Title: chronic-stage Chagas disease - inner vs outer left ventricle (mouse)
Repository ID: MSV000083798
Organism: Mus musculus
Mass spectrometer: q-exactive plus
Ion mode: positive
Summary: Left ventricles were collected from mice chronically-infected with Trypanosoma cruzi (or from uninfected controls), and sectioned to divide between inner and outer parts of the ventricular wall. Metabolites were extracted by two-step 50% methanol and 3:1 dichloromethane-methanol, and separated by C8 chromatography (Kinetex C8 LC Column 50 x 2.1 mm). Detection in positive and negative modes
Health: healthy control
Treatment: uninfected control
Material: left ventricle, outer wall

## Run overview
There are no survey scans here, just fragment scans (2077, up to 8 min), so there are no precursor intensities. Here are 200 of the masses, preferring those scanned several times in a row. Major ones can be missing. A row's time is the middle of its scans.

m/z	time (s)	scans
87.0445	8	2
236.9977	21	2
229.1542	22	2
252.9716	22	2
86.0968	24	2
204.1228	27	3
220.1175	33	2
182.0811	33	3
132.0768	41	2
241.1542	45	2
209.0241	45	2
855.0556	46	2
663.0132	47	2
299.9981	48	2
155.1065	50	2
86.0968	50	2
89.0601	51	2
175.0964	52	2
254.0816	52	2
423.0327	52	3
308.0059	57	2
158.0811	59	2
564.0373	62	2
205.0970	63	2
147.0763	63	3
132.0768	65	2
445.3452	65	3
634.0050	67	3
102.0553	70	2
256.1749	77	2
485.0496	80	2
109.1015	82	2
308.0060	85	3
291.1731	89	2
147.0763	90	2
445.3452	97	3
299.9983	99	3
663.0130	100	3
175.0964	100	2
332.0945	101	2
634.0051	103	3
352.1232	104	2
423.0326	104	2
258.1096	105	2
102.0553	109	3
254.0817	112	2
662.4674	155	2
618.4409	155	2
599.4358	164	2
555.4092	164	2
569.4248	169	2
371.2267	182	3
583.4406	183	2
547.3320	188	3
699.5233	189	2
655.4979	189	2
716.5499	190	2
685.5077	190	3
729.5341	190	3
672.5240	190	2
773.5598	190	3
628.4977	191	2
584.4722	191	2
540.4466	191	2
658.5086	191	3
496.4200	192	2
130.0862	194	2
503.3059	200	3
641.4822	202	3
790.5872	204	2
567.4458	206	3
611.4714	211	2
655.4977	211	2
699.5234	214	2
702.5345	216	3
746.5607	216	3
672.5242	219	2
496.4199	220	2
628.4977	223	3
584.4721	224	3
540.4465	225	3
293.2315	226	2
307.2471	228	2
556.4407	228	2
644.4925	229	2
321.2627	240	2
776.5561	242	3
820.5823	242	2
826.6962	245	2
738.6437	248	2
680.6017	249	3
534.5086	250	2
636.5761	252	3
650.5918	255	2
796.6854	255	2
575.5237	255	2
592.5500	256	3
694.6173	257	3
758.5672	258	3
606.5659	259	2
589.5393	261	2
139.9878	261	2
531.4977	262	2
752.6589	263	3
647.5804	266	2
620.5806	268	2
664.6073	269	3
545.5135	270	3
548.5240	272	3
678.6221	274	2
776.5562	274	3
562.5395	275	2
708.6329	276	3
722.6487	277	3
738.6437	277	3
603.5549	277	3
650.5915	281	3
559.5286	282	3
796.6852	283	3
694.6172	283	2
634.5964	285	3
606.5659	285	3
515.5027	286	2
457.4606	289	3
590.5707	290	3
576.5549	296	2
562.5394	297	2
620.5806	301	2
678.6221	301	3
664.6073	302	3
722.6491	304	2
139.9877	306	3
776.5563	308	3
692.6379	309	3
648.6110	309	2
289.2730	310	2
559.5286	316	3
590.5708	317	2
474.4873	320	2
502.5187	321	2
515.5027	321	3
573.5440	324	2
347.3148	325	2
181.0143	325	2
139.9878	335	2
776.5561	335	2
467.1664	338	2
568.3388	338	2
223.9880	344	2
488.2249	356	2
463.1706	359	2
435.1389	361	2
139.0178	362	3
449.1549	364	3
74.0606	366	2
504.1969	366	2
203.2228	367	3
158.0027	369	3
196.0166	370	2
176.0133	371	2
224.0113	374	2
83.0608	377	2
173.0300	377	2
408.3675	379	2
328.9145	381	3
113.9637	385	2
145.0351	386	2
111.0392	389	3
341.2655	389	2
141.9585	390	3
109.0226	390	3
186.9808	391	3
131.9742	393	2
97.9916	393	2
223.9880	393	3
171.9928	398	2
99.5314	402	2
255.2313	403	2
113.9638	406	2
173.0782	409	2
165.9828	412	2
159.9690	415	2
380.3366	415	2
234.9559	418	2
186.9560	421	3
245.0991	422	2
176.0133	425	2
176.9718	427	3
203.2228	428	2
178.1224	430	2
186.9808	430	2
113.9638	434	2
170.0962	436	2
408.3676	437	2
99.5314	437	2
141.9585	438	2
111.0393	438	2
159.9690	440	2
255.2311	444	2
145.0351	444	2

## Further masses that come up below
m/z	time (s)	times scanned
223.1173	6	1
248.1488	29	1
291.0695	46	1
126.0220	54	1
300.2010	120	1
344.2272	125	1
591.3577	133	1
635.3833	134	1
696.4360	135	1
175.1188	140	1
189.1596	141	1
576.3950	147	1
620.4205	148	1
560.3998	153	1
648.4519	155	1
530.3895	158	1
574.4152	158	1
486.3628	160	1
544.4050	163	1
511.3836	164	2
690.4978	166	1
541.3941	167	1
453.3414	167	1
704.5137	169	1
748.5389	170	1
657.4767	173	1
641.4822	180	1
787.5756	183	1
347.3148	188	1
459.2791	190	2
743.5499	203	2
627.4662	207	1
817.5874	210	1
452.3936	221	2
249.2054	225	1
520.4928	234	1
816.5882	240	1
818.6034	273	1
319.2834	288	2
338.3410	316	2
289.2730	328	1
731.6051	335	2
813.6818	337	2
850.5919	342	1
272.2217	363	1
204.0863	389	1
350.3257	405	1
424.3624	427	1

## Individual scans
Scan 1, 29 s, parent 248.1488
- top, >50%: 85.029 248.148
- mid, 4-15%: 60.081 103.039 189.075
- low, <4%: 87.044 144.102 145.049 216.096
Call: C11H21NO5, seen as [M+H]+: CAR 4:0;O. Belongs to acylcarnitine.
Annotated peaks:
- 60.081 C3H10N+
- 85.029 C4H5O2+
- 103.039 C4H7O3+
- 144.102 C7H14NO2+
- 189.075 C8H13O5+
- 248.148 C11H22NO5+ precursor

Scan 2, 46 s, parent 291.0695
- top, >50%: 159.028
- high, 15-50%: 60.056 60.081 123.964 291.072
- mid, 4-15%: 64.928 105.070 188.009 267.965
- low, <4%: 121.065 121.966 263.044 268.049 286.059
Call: [M+Na]+ of C10H12N4O5; a weak lead is Inosine, O=c1nc[nH]c2c1ncn2C1OC(CO)C(O)C1O or something close to it.
Annotated peaks:
- 105.070 C8H9+
- 159.028 C5H4N4NaO+
- 291.072 C10H12N4NaO5+ precursor
Structure candidates for C10H12N4O5 [M+Na]+, most likely first:
- 0.26 Inosine, O=c1nc[nH]c2c1ncn2C1OC(CO)C(O)C1O
- 0.07 O=C1N=CN=C2C1C=NN2C1OC(CO)C(O)C1O
- 0.04 2-(hydroxymethyl)-5-(7H-purin-6-yloxy)oxolane-3,4-diol, OCC1OC(Oc2ncnc3nc[nH]c23)C(O)C1O
- 0.03 2-(hydroxymethyl)-5-(2-hydroxypurin-9-yl)oxolane-3,4-diol, O=c1nc2c(c[nH]1)ncn2C1OC(CO)C(O)C1O
- 0.60 other

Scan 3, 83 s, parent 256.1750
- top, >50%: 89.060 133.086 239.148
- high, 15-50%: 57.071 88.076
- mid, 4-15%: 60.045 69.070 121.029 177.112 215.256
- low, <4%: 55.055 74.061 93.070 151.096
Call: [M+NH4]+ of C10H22O6, probably pentaethylene glycol, OCCOCCOCCOCCOCCO. Likely class: Organooxygen compounds.
Annotated peaks:
- 57.071 C4H9+
- 69.070 C5H9+
- 89.060 C4H9O2+ (*CCOCCO)
- 239.148 C10H23O6+
Structure candidates for C10H22O6 [M+NH4]+, most likely first:
- 0.88 pentaethylene glycol, OCCOCCOCCOCCOCCO
- 0.12 other

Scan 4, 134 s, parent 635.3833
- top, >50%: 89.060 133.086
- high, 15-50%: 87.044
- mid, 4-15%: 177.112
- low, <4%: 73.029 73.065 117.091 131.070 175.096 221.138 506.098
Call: [M+H]+ of C28H58O15, probably HO-PEG14-OH, OCCOCCOCCOCCOCCOCCOCCOCCOCCOCCOCCOCCOCCOCCO. Likely class: Organooxygen compounds.
Annotated peaks:
- 87.044 C4H7O2+
- 89.060 C4H9O2+ (*CCOCCO)
Structure candidates for C28H58O15 [M+H]+, most likely first:
- 0.83 HO-PEG14-OH, OCCOCCOCCOCCOCCOCCOCCOCCOCCOCCOCCOCCOCCOCCO
- 0.17 other

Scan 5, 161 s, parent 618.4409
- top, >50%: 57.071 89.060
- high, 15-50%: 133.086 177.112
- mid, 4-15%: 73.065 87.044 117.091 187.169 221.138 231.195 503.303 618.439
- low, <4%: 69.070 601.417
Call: [M+NH4]+ of C29H60O12; best candidate, uncertain: CCCCCCCOCCOCCOCCOCCOCCOCCOCCOCCOCCOCCOCCO. Likely class: Organooxygen compounds.
Annotated peaks:
- 57.071 C4H9+
- 73.065 C4H9O+
- 87.044 C4H7O2+
- 89.060 C4H9O2+
- 117.091 C6H13O2+
- 187.169 C11H23O2+
- 231.195 C13H27O3+
- 618.439 C29H64NO12+ precursor
Structure candidates for C29H60O12 [M+NH4]+, most likely first:
- 0.64 CCCCCCCOCCOCCOCCOCCOCCOCCOCCOCCOCCOCCOCCO
- 0.36 other

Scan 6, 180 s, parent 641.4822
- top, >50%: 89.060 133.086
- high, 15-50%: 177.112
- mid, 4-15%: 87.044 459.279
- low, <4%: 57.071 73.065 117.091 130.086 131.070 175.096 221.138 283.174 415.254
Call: [M+H]+ of C33H68O11; a weak lead is C13-Alcohol-10-ethoxylate, CCCCCCCCCCCCCOCCOCCOCCOCCOCCOCCOCCOCCOCCOCCO or something close to it.
Annotated peaks:
- 87.044 C4H7O2+
- 89.060 C4H9O2+
- 459.279 C20H43O11+
Structure candidates for C33H68O11 [M+H]+, most likely first:
- 0.34 C13-Alcohol-10-ethoxylate, CCCCCCCCCCCCCOCCOCCOCCOCCOCCOCCOCCOCCOCCOCCO
- 0.03 CC(C)CCCCCCCCCCOCCOCCOCCOCCOCCOCCOCCOCCOCCOCCO
- 0.63 other

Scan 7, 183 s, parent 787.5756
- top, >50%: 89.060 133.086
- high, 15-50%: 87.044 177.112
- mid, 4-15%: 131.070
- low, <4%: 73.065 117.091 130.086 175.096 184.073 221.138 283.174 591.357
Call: [M+H]+ of C40H82O14; a weak lead is CCCCCCCCCCCCCCOCCOCCOCCOCCOCCOCCOCCOCCOCCOCCOCCOCCOCCO or something close to it. Likely class: Organooxygen compounds.
Annotated peaks:
- 87.044 C4H7O2+
- 89.060 C4H9O2+
- 131.070 C6H11O3+

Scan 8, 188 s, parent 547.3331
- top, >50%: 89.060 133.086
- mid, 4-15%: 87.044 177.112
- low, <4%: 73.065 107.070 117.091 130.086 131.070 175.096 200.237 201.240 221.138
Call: [M+H]+ of C24H50O13; best candidate, uncertain: dodecaethylene glycol, OCCOCCOCCOCCOCCOCCOCCOCCOCCOCCOCCOCCO. Likely class: Organooxygen compounds.
Annotated peaks:
- 87.044 C4H7O2+
- 89.060 C4H9O2+
Structure candidates for C24H50O13 [M+H]+, most likely first:
- 0.63 dodecaethylene glycol, OCCOCCOCCOCCOCCOCCOCCOCCOCCOCCOCCOCCO
- 0.37 other

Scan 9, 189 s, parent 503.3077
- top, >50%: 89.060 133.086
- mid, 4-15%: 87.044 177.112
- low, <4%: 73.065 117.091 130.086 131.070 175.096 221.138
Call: [M+H]+ of undecaethylene glycol (C22H46O12); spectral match. OCCOCCOCCOCCOCCOCCOCCOCCOCCOCCOCCO.
Annotated peaks:
- 87.044 C4H7O2+
- 89.060 C4H9O2+ (*CCOCCO)
- 117.091 C6H13O2+
- 131.070 C6H11O3+
- 175.096 C8H15O4+
- 221.138 C10H21O5+ (*CCOCCOCCOCCOCCO)

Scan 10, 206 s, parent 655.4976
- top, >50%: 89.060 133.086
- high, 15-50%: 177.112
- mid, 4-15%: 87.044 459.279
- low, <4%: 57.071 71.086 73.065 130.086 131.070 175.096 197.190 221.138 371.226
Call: [M+H]+ of C34H70O11; a weak lead is CCCCCCCCCCCCCCOCCOCCOCCOCCOCCOCCOCCOCCOCCOCCO or something close to it.
Annotated peaks:
- 87.044 C4H7O2+
- 89.060 C4H9O2+
- 459.279 C20H43O11+

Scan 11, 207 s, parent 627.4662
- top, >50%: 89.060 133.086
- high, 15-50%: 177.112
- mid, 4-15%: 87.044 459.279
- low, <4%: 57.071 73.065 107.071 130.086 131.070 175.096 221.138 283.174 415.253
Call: [M+H]+ of C32H66O11; a weak lead is CCCCCCCCCCCCOCCOCCOCCOCCOCCOCCOCCOCCOCCOCCO or something close to it. Likely class: Organooxygen compounds.
Annotated peaks:
- 87.044 C4H7O2+
- 89.060 C4H9O2+
- 459.279 C20H43O11+

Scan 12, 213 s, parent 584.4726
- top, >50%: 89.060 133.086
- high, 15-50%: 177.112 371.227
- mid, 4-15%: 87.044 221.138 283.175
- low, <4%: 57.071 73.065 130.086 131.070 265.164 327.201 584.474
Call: [M+NH4]+ of C30H62O9; a weak lead is CCCCCCCCCCCCCCOCCOCCOCCOCCOCCOCCOCCOCCO or something close to it. Likely class: Organooxygen compounds.
Annotated peaks:
- 87.044 C4H7O2+
- 89.060 C4H9O2+
- 221.138 C10H21O5+
- 283.175 C12H27O7+
- 371.227 C16H35O9+
- 584.474 C30H66NO9+ precursor

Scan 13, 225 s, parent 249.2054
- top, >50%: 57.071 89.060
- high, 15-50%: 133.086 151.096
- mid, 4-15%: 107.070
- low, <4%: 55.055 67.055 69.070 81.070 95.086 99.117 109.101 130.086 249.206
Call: [M+H]+ of C13H28O4, probably 2-[2-(2-heptoxyethoxy)ethoxy]ethanol, CCCCCCCOCCOCCOCCO.
Annotated peaks:
- 57.071 C4H9+ (*CCCC)
- 89.060 C4H9O2+ (*CCOCCO)
- 107.070 C4H11O3+ (*OCCOCCO)
- 151.096 C6H15O4+ (*OCCOCCOCCO)
- 249.206 C13H29O4+ precursor
Structure candidates for C13H28O4 [M+H]+, most likely first:
- 0.75 2-[2-(2-heptoxyethoxy)ethoxy]ethanol, CCCCCCCOCCOCCOCCO
- 0.25 other

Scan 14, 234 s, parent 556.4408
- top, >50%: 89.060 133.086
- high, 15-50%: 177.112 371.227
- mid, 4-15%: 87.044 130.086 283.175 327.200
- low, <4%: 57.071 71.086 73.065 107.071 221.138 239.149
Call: [M+NH4]+ of C28H58O9; probably Octaethylene glycol monododecyl ether, CCCCCCCCCCCCOCCOCCOCCOCCOCCOCCOCCOCCO or a near isomer. Likely class: Organooxygen compounds.
Annotated peaks:
- 87.044 C4H7O2+
- 89.060 C4H9O2+
- 283.175 C12H27O7+
- 327.200 C14H31O8+
- 371.227 C16H35O9+

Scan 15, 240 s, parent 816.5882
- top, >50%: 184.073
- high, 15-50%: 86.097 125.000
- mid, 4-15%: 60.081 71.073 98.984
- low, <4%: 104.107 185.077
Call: [M+H]+ of PC O-40:8, C48H82NO7P (rule-based lipid annotation).
Annotated peaks:
- 60.081 C3H10N+
- 86.097 C5H12N+
- 98.984 H4O4P+
- 125.000 C2H6O4P+
- 184.073 C5H15NO4P+

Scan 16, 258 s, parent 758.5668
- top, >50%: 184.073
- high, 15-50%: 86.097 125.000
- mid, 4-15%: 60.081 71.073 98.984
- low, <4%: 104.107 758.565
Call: [M+H]+ of PC 34:2, C42H80NO8P (rule-based lipid annotation).
Annotated peaks:
- 60.081 C3H10N+
- 86.097 C5H12N+
- 98.984 H4O4P+
- 125.000 C2H6O4P+
- 184.073 C5H15NO4P+
- 758.565 C42H81NO8P+ precursor

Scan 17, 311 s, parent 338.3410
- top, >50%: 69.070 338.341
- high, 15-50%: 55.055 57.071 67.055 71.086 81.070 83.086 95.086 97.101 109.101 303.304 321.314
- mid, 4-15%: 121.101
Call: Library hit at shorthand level: FA 22:1 amide | C22H43NO | [M+H]+. Double-bond position and branching are not determined.
Annotated peaks:
- 55.055 C4H7+
- 57.071 C4H9+
- 67.055 C5H7+
- 69.070 C5H9+
- 71.086 C5H11+
- 81.070 C6H9+
- 83.086 C6H11+
- 95.086 C7H11+
- 97.101 C7H13+
- 109.101 C8H13+
- 121.101 C9H13+
- 303.304 C22H39+
- 321.314 C22H41O+
- 338.341 C22H44NO+ precursor

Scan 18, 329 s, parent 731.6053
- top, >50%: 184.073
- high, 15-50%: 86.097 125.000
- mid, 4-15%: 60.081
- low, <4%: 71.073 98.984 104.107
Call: SM 36:1;O2, C41H83N2O6P, [M+H]+; sphingomyelin by its class-specific fragments.
Annotated peaks:
- 60.081 C3H10N+
- 86.097 C5H12N+
- 125.000 C2H6O4P+
- 184.073 C5H15NO4P+

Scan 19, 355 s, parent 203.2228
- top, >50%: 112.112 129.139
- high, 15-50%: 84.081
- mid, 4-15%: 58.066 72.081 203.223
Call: Putatively Spermine (C10H26N4, [M+H]+): NCCCNCCCCNCCCN. Compound class: Organic nitrogen compounds / Organonitrogen compounds.
Annotated peaks:
- 58.066 C3H8N+
- 72.081 C4H10N+
- 84.081 C5H10N+
- 129.139 C7H17N2+ (*CCCCNCCCN)
- 203.223 C10H27N4+ precursor

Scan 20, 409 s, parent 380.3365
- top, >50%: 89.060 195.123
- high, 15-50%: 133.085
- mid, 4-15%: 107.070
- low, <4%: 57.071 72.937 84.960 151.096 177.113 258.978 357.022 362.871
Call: [M+NH4]+ of C20H42O5; a weak lead is 3,6,9,12-Tetraoxatetracosan-1-ol, CCCCCCCCCCCCOCCOCCOCCOCCO or something close to it. Likely class: Organooxygen compounds.
Annotated peaks:
- 107.070 C4H11O3+
- 195.123 C8H19O5+

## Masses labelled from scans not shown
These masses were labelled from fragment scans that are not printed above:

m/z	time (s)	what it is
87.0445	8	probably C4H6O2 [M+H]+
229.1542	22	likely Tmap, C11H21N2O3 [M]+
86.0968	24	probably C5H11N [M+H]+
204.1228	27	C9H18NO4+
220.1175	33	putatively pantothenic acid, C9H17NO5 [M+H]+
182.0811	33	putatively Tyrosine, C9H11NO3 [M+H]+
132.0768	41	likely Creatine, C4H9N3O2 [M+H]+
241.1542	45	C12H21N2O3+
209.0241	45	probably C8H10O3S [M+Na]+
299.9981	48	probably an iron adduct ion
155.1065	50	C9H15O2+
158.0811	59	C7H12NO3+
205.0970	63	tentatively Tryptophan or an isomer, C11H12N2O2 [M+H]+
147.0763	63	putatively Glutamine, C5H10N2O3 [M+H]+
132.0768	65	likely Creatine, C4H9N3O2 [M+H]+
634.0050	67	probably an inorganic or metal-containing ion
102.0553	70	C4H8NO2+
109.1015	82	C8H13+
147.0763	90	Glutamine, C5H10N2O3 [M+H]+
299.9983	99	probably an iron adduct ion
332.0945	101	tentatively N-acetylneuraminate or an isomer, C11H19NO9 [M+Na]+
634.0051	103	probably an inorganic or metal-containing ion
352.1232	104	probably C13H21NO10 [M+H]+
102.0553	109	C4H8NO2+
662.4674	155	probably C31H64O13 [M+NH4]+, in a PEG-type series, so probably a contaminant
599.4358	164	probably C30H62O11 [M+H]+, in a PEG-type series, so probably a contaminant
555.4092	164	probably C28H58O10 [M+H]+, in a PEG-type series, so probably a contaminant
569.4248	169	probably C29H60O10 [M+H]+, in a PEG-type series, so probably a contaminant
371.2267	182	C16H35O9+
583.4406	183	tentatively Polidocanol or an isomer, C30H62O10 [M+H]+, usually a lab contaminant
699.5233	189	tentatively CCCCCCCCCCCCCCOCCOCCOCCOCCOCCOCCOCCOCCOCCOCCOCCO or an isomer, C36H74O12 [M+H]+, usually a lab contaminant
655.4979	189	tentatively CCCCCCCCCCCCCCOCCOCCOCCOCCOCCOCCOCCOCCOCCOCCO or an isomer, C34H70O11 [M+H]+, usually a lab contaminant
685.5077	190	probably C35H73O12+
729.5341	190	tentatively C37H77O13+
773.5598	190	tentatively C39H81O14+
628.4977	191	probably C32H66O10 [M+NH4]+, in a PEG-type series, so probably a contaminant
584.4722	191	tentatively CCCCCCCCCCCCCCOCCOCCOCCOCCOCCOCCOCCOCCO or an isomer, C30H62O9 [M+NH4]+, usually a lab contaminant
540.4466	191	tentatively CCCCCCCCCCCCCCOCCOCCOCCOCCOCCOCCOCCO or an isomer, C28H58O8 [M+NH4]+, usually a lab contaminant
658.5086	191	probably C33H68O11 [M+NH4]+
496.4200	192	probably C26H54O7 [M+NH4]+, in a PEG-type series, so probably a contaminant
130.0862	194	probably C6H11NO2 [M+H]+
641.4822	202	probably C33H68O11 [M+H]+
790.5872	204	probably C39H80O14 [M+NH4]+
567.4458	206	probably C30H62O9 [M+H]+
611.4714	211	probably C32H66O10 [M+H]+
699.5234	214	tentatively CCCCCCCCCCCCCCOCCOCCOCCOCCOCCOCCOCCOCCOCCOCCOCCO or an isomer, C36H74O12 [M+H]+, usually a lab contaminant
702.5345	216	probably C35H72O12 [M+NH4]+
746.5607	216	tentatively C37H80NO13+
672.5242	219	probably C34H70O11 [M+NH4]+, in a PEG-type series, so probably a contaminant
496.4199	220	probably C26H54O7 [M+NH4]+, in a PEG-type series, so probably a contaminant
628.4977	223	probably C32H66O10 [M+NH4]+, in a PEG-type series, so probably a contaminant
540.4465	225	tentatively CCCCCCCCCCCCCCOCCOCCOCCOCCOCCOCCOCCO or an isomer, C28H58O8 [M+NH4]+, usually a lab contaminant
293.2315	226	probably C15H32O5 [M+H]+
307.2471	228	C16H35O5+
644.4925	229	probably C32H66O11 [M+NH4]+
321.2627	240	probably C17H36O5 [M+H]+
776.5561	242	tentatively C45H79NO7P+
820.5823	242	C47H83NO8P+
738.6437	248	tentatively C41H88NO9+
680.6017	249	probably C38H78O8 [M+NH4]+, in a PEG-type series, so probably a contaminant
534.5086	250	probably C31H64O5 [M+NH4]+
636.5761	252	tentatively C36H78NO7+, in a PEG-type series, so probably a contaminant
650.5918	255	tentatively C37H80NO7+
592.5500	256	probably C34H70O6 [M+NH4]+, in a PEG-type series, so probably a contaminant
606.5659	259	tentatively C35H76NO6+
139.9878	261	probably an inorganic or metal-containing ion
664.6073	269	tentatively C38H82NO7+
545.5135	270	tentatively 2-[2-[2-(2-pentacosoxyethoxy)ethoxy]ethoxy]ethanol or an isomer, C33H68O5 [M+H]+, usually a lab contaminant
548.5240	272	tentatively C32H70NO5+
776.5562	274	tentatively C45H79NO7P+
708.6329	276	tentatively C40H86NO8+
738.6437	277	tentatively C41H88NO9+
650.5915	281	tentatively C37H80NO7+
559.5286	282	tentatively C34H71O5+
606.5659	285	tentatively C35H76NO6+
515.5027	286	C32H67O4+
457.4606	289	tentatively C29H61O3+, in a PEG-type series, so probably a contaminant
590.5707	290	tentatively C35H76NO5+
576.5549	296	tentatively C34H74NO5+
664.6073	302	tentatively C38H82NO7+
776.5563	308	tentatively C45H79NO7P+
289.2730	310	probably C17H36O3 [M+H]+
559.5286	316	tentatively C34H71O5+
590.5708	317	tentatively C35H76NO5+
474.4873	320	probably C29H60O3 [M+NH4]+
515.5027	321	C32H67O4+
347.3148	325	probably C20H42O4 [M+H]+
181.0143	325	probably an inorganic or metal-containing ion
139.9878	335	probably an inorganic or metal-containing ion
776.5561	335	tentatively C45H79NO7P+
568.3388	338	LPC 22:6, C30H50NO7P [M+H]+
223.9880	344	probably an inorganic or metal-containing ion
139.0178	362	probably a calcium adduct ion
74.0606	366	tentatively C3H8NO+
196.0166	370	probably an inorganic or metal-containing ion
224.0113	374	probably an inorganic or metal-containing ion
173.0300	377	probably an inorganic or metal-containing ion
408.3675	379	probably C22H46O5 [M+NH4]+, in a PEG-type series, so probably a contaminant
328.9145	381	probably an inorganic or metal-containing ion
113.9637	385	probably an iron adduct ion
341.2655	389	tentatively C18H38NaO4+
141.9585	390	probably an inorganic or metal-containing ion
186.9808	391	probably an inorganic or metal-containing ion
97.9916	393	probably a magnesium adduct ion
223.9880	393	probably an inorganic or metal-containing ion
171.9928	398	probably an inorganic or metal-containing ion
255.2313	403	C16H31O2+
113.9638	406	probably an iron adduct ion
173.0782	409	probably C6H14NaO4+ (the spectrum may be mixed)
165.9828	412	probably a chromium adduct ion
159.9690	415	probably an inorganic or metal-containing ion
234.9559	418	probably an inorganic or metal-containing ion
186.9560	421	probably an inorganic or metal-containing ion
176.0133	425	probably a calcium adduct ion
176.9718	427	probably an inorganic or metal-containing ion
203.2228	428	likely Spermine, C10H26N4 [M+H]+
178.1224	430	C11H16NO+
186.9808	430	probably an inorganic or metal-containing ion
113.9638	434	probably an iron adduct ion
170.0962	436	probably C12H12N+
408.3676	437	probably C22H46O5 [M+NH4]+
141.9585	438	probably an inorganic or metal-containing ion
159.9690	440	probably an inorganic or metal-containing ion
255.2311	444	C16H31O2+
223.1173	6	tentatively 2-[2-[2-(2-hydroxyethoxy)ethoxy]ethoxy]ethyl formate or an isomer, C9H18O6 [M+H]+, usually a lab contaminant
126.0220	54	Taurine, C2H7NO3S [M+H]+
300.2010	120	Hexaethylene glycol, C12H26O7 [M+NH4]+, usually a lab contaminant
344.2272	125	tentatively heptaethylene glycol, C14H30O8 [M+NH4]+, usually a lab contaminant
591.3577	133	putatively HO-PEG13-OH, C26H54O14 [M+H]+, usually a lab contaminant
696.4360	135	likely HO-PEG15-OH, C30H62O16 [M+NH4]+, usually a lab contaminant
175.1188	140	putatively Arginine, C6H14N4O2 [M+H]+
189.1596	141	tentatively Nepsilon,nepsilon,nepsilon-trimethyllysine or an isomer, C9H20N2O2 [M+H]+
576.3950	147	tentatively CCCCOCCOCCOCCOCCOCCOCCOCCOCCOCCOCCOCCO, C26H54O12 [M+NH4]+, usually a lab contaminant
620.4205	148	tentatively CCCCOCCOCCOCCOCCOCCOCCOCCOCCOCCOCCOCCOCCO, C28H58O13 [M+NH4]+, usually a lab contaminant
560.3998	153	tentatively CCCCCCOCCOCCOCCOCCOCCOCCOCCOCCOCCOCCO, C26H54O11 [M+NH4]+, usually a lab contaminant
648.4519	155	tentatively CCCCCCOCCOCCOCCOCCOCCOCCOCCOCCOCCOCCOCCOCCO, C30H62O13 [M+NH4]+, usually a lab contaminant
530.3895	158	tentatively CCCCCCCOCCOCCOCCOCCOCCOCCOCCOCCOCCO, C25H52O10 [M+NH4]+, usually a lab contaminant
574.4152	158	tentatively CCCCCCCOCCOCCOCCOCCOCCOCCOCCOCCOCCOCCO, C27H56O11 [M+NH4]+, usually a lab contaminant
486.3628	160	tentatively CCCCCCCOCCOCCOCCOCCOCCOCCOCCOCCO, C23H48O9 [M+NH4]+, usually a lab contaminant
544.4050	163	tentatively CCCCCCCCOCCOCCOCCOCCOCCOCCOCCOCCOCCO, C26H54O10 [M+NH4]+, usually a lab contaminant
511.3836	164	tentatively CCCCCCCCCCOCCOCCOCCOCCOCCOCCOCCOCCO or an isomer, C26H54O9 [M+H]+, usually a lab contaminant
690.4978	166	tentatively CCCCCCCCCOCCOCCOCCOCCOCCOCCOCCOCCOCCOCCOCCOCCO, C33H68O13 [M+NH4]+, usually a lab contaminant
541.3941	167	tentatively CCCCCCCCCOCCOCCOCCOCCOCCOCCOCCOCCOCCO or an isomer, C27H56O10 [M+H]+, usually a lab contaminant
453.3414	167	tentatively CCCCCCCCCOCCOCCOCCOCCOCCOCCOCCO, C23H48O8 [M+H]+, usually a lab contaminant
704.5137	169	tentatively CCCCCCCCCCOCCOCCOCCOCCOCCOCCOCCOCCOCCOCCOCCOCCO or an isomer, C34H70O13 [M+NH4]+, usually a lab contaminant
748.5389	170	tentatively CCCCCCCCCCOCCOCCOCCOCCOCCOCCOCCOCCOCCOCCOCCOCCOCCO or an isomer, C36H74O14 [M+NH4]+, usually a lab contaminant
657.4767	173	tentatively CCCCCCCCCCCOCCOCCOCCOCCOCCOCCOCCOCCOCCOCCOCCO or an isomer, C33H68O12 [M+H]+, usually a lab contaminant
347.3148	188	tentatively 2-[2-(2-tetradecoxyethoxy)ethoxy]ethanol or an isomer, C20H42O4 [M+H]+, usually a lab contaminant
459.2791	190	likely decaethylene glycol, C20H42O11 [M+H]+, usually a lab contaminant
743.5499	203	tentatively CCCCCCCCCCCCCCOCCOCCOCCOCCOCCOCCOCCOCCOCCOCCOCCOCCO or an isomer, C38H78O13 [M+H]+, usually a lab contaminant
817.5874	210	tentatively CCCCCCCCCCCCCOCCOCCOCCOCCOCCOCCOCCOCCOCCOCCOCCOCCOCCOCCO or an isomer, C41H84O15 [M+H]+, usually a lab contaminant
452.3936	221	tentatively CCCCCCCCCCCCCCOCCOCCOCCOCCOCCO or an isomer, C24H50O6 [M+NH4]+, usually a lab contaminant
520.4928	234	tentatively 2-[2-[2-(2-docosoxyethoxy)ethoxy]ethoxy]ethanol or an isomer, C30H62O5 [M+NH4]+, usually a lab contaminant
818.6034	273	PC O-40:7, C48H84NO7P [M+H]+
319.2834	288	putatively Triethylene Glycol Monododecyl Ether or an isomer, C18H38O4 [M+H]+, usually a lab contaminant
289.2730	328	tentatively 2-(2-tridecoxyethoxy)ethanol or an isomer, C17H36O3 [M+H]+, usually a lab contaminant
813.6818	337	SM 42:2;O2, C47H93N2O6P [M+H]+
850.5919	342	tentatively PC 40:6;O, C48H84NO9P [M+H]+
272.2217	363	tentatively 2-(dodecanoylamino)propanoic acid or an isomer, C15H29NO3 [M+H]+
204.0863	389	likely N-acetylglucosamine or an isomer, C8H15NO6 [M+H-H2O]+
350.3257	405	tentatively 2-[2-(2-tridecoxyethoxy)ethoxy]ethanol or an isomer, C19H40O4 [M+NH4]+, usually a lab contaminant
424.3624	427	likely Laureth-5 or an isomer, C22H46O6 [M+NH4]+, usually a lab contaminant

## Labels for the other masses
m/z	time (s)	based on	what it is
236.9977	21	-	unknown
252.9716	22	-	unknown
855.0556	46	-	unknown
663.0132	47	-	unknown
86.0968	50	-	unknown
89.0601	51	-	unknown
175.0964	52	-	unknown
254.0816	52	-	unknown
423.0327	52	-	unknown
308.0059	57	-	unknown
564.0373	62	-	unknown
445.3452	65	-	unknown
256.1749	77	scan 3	likely pentaethylene glycol, C10H22O6 [M+NH4]+, usually a lab contaminant
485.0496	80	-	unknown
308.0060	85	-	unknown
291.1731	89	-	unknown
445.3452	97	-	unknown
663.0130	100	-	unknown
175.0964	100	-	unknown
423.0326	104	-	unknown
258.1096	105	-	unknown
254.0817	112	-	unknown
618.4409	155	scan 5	tentatively CCCCCCCOCCOCCOCCOCCOCCOCCOCCOCCOCCOCCOCCO, C29H60O12 [M+NH4]+, usually a lab contaminant
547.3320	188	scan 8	tentatively dodecaethylene glycol, C24H50O13 [M+H]+, usually a lab contaminant
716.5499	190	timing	probably [M+NH4]+ of the molecule that gives 699.5233 (C36H74O12), usually a lab contaminant
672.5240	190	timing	probably [M+NH4]+ of the molecule that gives 655.4979 (C34H70O11), usually a lab contaminant
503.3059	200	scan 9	putatively undecaethylene glycol, C22H46O12 [M+H]+, usually a lab contaminant
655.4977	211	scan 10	tentatively CCCCCCCCCCCCCCOCCOCCOCCOCCOCCOCCOCCOCCOCCOCCO or an isomer, C34H70O11 [M+H]+, usually a lab contaminant
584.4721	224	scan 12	tentatively CCCCCCCCCCCCCCOCCOCCOCCOCCOCCOCCOCCOCCO or an isomer, C30H62O9 [M+NH4]+, usually a lab contaminant
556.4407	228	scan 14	likely Octaethylene glycol monododecyl ether or an isomer, C28H58O9 [M+NH4]+, usually a lab contaminant
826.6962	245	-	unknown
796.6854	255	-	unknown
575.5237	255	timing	probably [M+H]+ of the molecule that gives 592.5500 (C34H70O6), in a PEG-type series, so probably a contaminant
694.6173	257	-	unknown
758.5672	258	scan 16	PC 34:2, C42H80NO8P [M+H]+
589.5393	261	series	likely an ethoxylated polymer, in a series 44.026 Da apart in neutral mass
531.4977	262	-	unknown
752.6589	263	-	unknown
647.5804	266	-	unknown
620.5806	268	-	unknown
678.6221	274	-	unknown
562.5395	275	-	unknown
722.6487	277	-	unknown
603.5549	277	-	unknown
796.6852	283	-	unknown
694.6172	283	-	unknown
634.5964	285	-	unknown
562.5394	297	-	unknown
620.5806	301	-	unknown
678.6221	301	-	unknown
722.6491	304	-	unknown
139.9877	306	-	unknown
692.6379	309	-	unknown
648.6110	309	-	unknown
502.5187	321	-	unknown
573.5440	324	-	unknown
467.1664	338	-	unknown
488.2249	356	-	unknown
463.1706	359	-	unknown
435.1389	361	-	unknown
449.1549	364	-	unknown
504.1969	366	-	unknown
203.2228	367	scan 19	putatively Spermine, C10H26N4 [M+H]+
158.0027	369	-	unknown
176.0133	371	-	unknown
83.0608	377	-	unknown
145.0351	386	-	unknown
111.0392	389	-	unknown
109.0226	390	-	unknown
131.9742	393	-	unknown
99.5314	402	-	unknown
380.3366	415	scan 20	tentatively 3,6,9,12-Tetraoxatetracosan-1-ol or an isomer, C20H42O5 [M+NH4]+, usually a lab contaminant
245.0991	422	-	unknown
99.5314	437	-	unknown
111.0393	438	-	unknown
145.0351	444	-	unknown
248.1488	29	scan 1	putatively CAR 4:0;O, C11H21NO5 [M+H]+
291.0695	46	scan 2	tentatively Inosine or an isomer, C10H12N4O5 [M+Na]+
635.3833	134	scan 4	likely HO-PEG14-OH, C28H58O15 [M+H]+, usually a lab contaminant
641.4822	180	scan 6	tentatively C13-Alcohol-10-ethoxylate or an isomer, C33H68O11 [M+H]+, usually a lab contaminant
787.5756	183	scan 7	tentatively CCCCCCCCCCCCCCOCCOCCOCCOCCOCCOCCOCCOCCOCCOCCOCCOCCOCCO or an isomer, C40H82O14 [M+H]+, usually a lab contaminant
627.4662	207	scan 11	tentatively CCCCCCCCCCCCOCCOCCOCCOCCOCCOCCOCCOCCOCCOCCO or an isomer, C32H66O11 [M+H]+, usually a lab contaminant
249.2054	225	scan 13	likely 2-[2-(2-heptoxyethoxy)ethoxy]ethanol, C13H28O4 [M+H]+, usually a lab contaminant
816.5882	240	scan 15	PC O-40:8, C48H82NO7P [M+H]+
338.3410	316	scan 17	putatively FA 22:1 amide, C22H43NO [M+H]+, usually a lab contaminant
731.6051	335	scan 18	SM 36:1;O2, C41H83N2O6P [M+H]+

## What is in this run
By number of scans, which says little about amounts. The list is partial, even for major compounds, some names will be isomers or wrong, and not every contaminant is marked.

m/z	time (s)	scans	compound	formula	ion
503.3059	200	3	putatively undecaethylene glycol, usually a lab contaminant	C22H46O12	[M+H]+
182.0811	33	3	putatively Tyrosine	C9H11NO3	[M+H]+
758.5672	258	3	PC 34:2	C42H80NO8P	[M+H]+
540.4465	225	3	tentatively CCCCCCCCCCCCCCOCCOCCOCCOCCOCCOCCOCCO or an isomer, usually a lab contaminant	C28H58O8	[M+NH4]+
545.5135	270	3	tentatively 2-[2-[2-(2-pentacosoxyethoxy)ethoxy]ethoxy]ethanol or an isomer, usually a lab contaminant	C33H68O5	[M+H]+
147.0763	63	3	putatively Glutamine	C5H10N2O3	[M+H]+
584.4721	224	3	tentatively CCCCCCCCCCCCCCOCCOCCOCCOCCOCCOCCOCCOCCO or an isomer, usually a lab contaminant	C30H62O9	[M+NH4]+
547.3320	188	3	tentatively dodecaethylene glycol, usually a lab contaminant	C24H50O13	[M+H]+
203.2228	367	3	putatively Spermine	C10H26N4	[M+H]+
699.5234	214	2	tentatively CCCCCCCCCCCCCCOCCOCCOCCOCCOCCOCCOCCOCCOCCOCCOCCO or an isomer, usually a lab contaminant	C36H74O12	[M+H]+
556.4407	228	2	likely Octaethylene glycol monododecyl ether or an isomer, usually a lab contaminant	C28H58O9	[M+NH4]+
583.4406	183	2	tentatively Polidocanol or an isomer, usually a lab contaminant	C30H62O10	[M+H]+
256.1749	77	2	likely pentaethylene glycol, usually a lab contaminant	C10H22O6	[M+NH4]+
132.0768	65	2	likely Creatine	C4H9N3O2	[M+H]+
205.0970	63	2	tentatively Tryptophan or an isomer	C11H12N2O2	[M+H]+
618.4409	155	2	tentatively CCCCCCCOCCOCCOCCOCCOCCOCCOCCOCCOCCOCCOCCO, usually a lab contaminant	C29H60O12	[M+NH4]+
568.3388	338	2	LPC 22:6	C30H50NO7P	[M+H]+
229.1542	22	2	likely Tmap	C11H21N2O3	[M]+
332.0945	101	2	tentatively N-acetylneuraminate or an isomer	C11H19NO9	[M+Na]+
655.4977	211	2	tentatively CCCCCCCCCCCCCCOCCOCCOCCOCCOCCOCCOCCOCCOCCOCCO or an isomer, usually a lab contaminant	C34H70O11	[M+H]+
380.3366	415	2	tentatively 3,6,9,12-Tetraoxatetracosan-1-ol or an isomer, usually a lab contaminant	C20H42O5	[M+NH4]+
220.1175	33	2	putatively pantothenic acid	C9H17NO5	[M+H]+
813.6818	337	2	SM 42:2;O2	C47H93N2O6P	[M+H]+
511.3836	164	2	tentatively CCCCCCCCCCOCCOCCOCCOCCOCCOCCOCCOCCO or an isomer, usually a lab contaminant	C26H54O9	[M+H]+
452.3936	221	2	tentatively CCCCCCCCCCCCCCOCCOCCOCCOCCOCCO or an isomer, usually a lab contaminant	C24H50O6	[M+NH4]+
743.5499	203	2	tentatively CCCCCCCCCCCCCCOCCOCCOCCOCCOCCOCCOCCOCCOCCOCCOCCOCCO or an isomer, usually a lab contaminant	C38H78O13	[M+H]+
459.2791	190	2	likely decaethylene glycol, usually a lab contaminant	C20H42O11	[M+H]+
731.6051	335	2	SM 36:1;O2	C41H83N2O6P	[M+H]+
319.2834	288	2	putatively Triethylene Glycol Monododecyl Ether or an isomer, usually a lab contaminant	C18H38O4	[M+H]+
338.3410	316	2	putatively FA 22:1 amide, usually a lab contaminant	C22H43NO	[M+H]+
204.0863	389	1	likely N-acetylglucosamine or an isomer	C8H15NO6	[M+H-H2O]+
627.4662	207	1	tentatively CCCCCCCCCCCCOCCOCCOCCOCCOCCOCCOCCOCCOCCOCCO or an isomer, usually a lab contaminant	C32H66O11	[M+H]+
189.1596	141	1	tentatively Nepsilon,nepsilon,nepsilon-trimethyllysine or an isomer	C9H20N2O2	[M+H]+
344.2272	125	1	tentatively heptaethylene glycol, usually a lab contaminant	C14H30O8	[M+NH4]+
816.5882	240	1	PC O-40:8	C48H82NO7P	[M+H]+
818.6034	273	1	PC O-40:7	C48H84NO7P	[M+H]+
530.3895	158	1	tentatively CCCCCCCOCCOCCOCCOCCOCCOCCOCCOCCOCCO, usually a lab contaminant	C25H52O10	[M+NH4]+
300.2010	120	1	Hexaethylene glycol, usually a lab contaminant	C12H26O7	[M+NH4]+
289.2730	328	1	tentatively 2-(2-tridecoxyethoxy)ethanol or an isomer, usually a lab contaminant	C17H36O3	[M+H]+
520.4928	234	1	tentatively 2-[2-[2-(2-docosoxyethoxy)ethoxy]ethoxy]ethanol or an isomer, usually a lab contaminant	C30H62O5	[M+NH4]+
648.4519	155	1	tentatively CCCCCCOCCOCCOCCOCCOCCOCCOCCOCCOCCOCCOCCOCCO, usually a lab contaminant	C30H62O13	[M+NH4]+
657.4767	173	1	tentatively CCCCCCCCCCCOCCOCCOCCOCCOCCOCCOCCOCCOCCOCCOCCO or an isomer, usually a lab contaminant	C33H68O12	[M+H]+
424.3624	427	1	likely Laureth-5 or an isomer, usually a lab contaminant	C22H46O6	[M+NH4]+
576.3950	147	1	tentatively CCCCOCCOCCOCCOCCOCCOCCOCCOCCOCCOCCOCCO, usually a lab contaminant	C26H54O12	[M+NH4]+
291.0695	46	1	tentatively Inosine or an isomer	C10H12N4O5	[M+Na]+
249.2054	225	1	likely 2-[2-(2-heptoxyethoxy)ethoxy]ethanol, usually a lab contaminant	C13H28O4	[M+H]+
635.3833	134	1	likely HO-PEG14-OH, usually a lab contaminant	C28H58O15	[M+H]+
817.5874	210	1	tentatively CCCCCCCCCCCCCOCCOCCOCCOCCOCCOCCOCCOCCOCCOCCOCCOCCOCCOCCO or an isomer, usually a lab contaminant	C41H84O15	[M+H]+
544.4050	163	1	tentatively CCCCCCCCOCCOCCOCCOCCOCCOCCOCCOCCOCCO, usually a lab contaminant	C26H54O10	[M+NH4]+
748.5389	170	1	tentatively CCCCCCCCCCOCCOCCOCCOCCOCCOCCOCCOCCOCCOCCOCCOCCOCCO or an isomer, usually a lab contaminant	C36H74O14	[M+NH4]+
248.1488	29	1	putatively CAR 4:0;O	C11H21NO5	[M+H]+
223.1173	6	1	tentatively 2-[2-[2-(2-hydroxyethoxy)ethoxy]ethoxy]ethyl formate or an isomer, usually a lab contaminant	C9H18O6	[M+H]+
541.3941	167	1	tentatively CCCCCCCCCOCCOCCOCCOCCOCCOCCOCCOCCOCCO or an isomer, usually a lab contaminant	C27H56O10	[M+H]+
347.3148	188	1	tentatively 2-[2-(2-tetradecoxyethoxy)ethoxy]ethanol or an isomer, usually a lab contaminant	C20H42O4	[M+H]+
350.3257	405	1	tentatively 2-[2-(2-tridecoxyethoxy)ethoxy]ethanol or an isomer, usually a lab contaminant	C19H40O4	[M+NH4]+
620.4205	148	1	tentatively CCCCOCCOCCOCCOCCOCCOCCOCCOCCOCCOCCOCCOCCO, usually a lab contaminant	C28H58O13	[M+NH4]+
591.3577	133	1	putatively HO-PEG13-OH, usually a lab contaminant	C26H54O14	[M+H]+
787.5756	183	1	tentatively CCCCCCCCCCCCCCOCCOCCOCCOCCOCCOCCOCCOCCOCCOCCOCCOCCOCCO or an isomer, usually a lab contaminant	C40H82O14	[M+H]+
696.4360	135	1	likely HO-PEG15-OH, usually a lab contaminant	C30H62O16	[M+NH4]+
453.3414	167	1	tentatively CCCCCCCCCOCCOCCOCCOCCOCCOCCOCCO, usually a lab contaminant	C23H48O8	[M+H]+
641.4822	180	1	tentatively C13-Alcohol-10-ethoxylate or an isomer, usually a lab contaminant	C33H68O11	[M+H]+
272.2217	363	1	tentatively 2-(dodecanoylamino)propanoic acid or an isomer	C15H29NO3	[M+H]+
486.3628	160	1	tentatively CCCCCCCOCCOCCOCCOCCOCCOCCOCCOCCO, usually a lab contaminant	C23H48O9	[M+NH4]+
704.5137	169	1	tentatively CCCCCCCCCCOCCOCCOCCOCCOCCOCCOCCOCCOCCOCCOCCOCCO or an isomer, usually a lab contaminant	C34H70O13	[M+NH4]+
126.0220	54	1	Taurine	C2H7NO3S	[M+H]+
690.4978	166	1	tentatively CCCCCCCCCOCCOCCOCCOCCOCCOCCOCCOCCOCCOCCOCCOCCO, usually a lab contaminant	C33H68O13	[M+NH4]+
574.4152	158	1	tentatively CCCCCCCOCCOCCOCCOCCOCCOCCOCCOCCOCCOCCO, usually a lab contaminant	C27H56O11	[M+NH4]+
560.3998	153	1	tentatively CCCCCCOCCOCCOCCOCCOCCOCCOCCOCCOCCOCCO, usually a lab contaminant	C26H54O11	[M+NH4]+
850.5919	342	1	tentatively PC 40:6;O	C48H84NO9P	[M+H]+
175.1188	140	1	putatively Arginine	C6H14N4O2	[M+H]+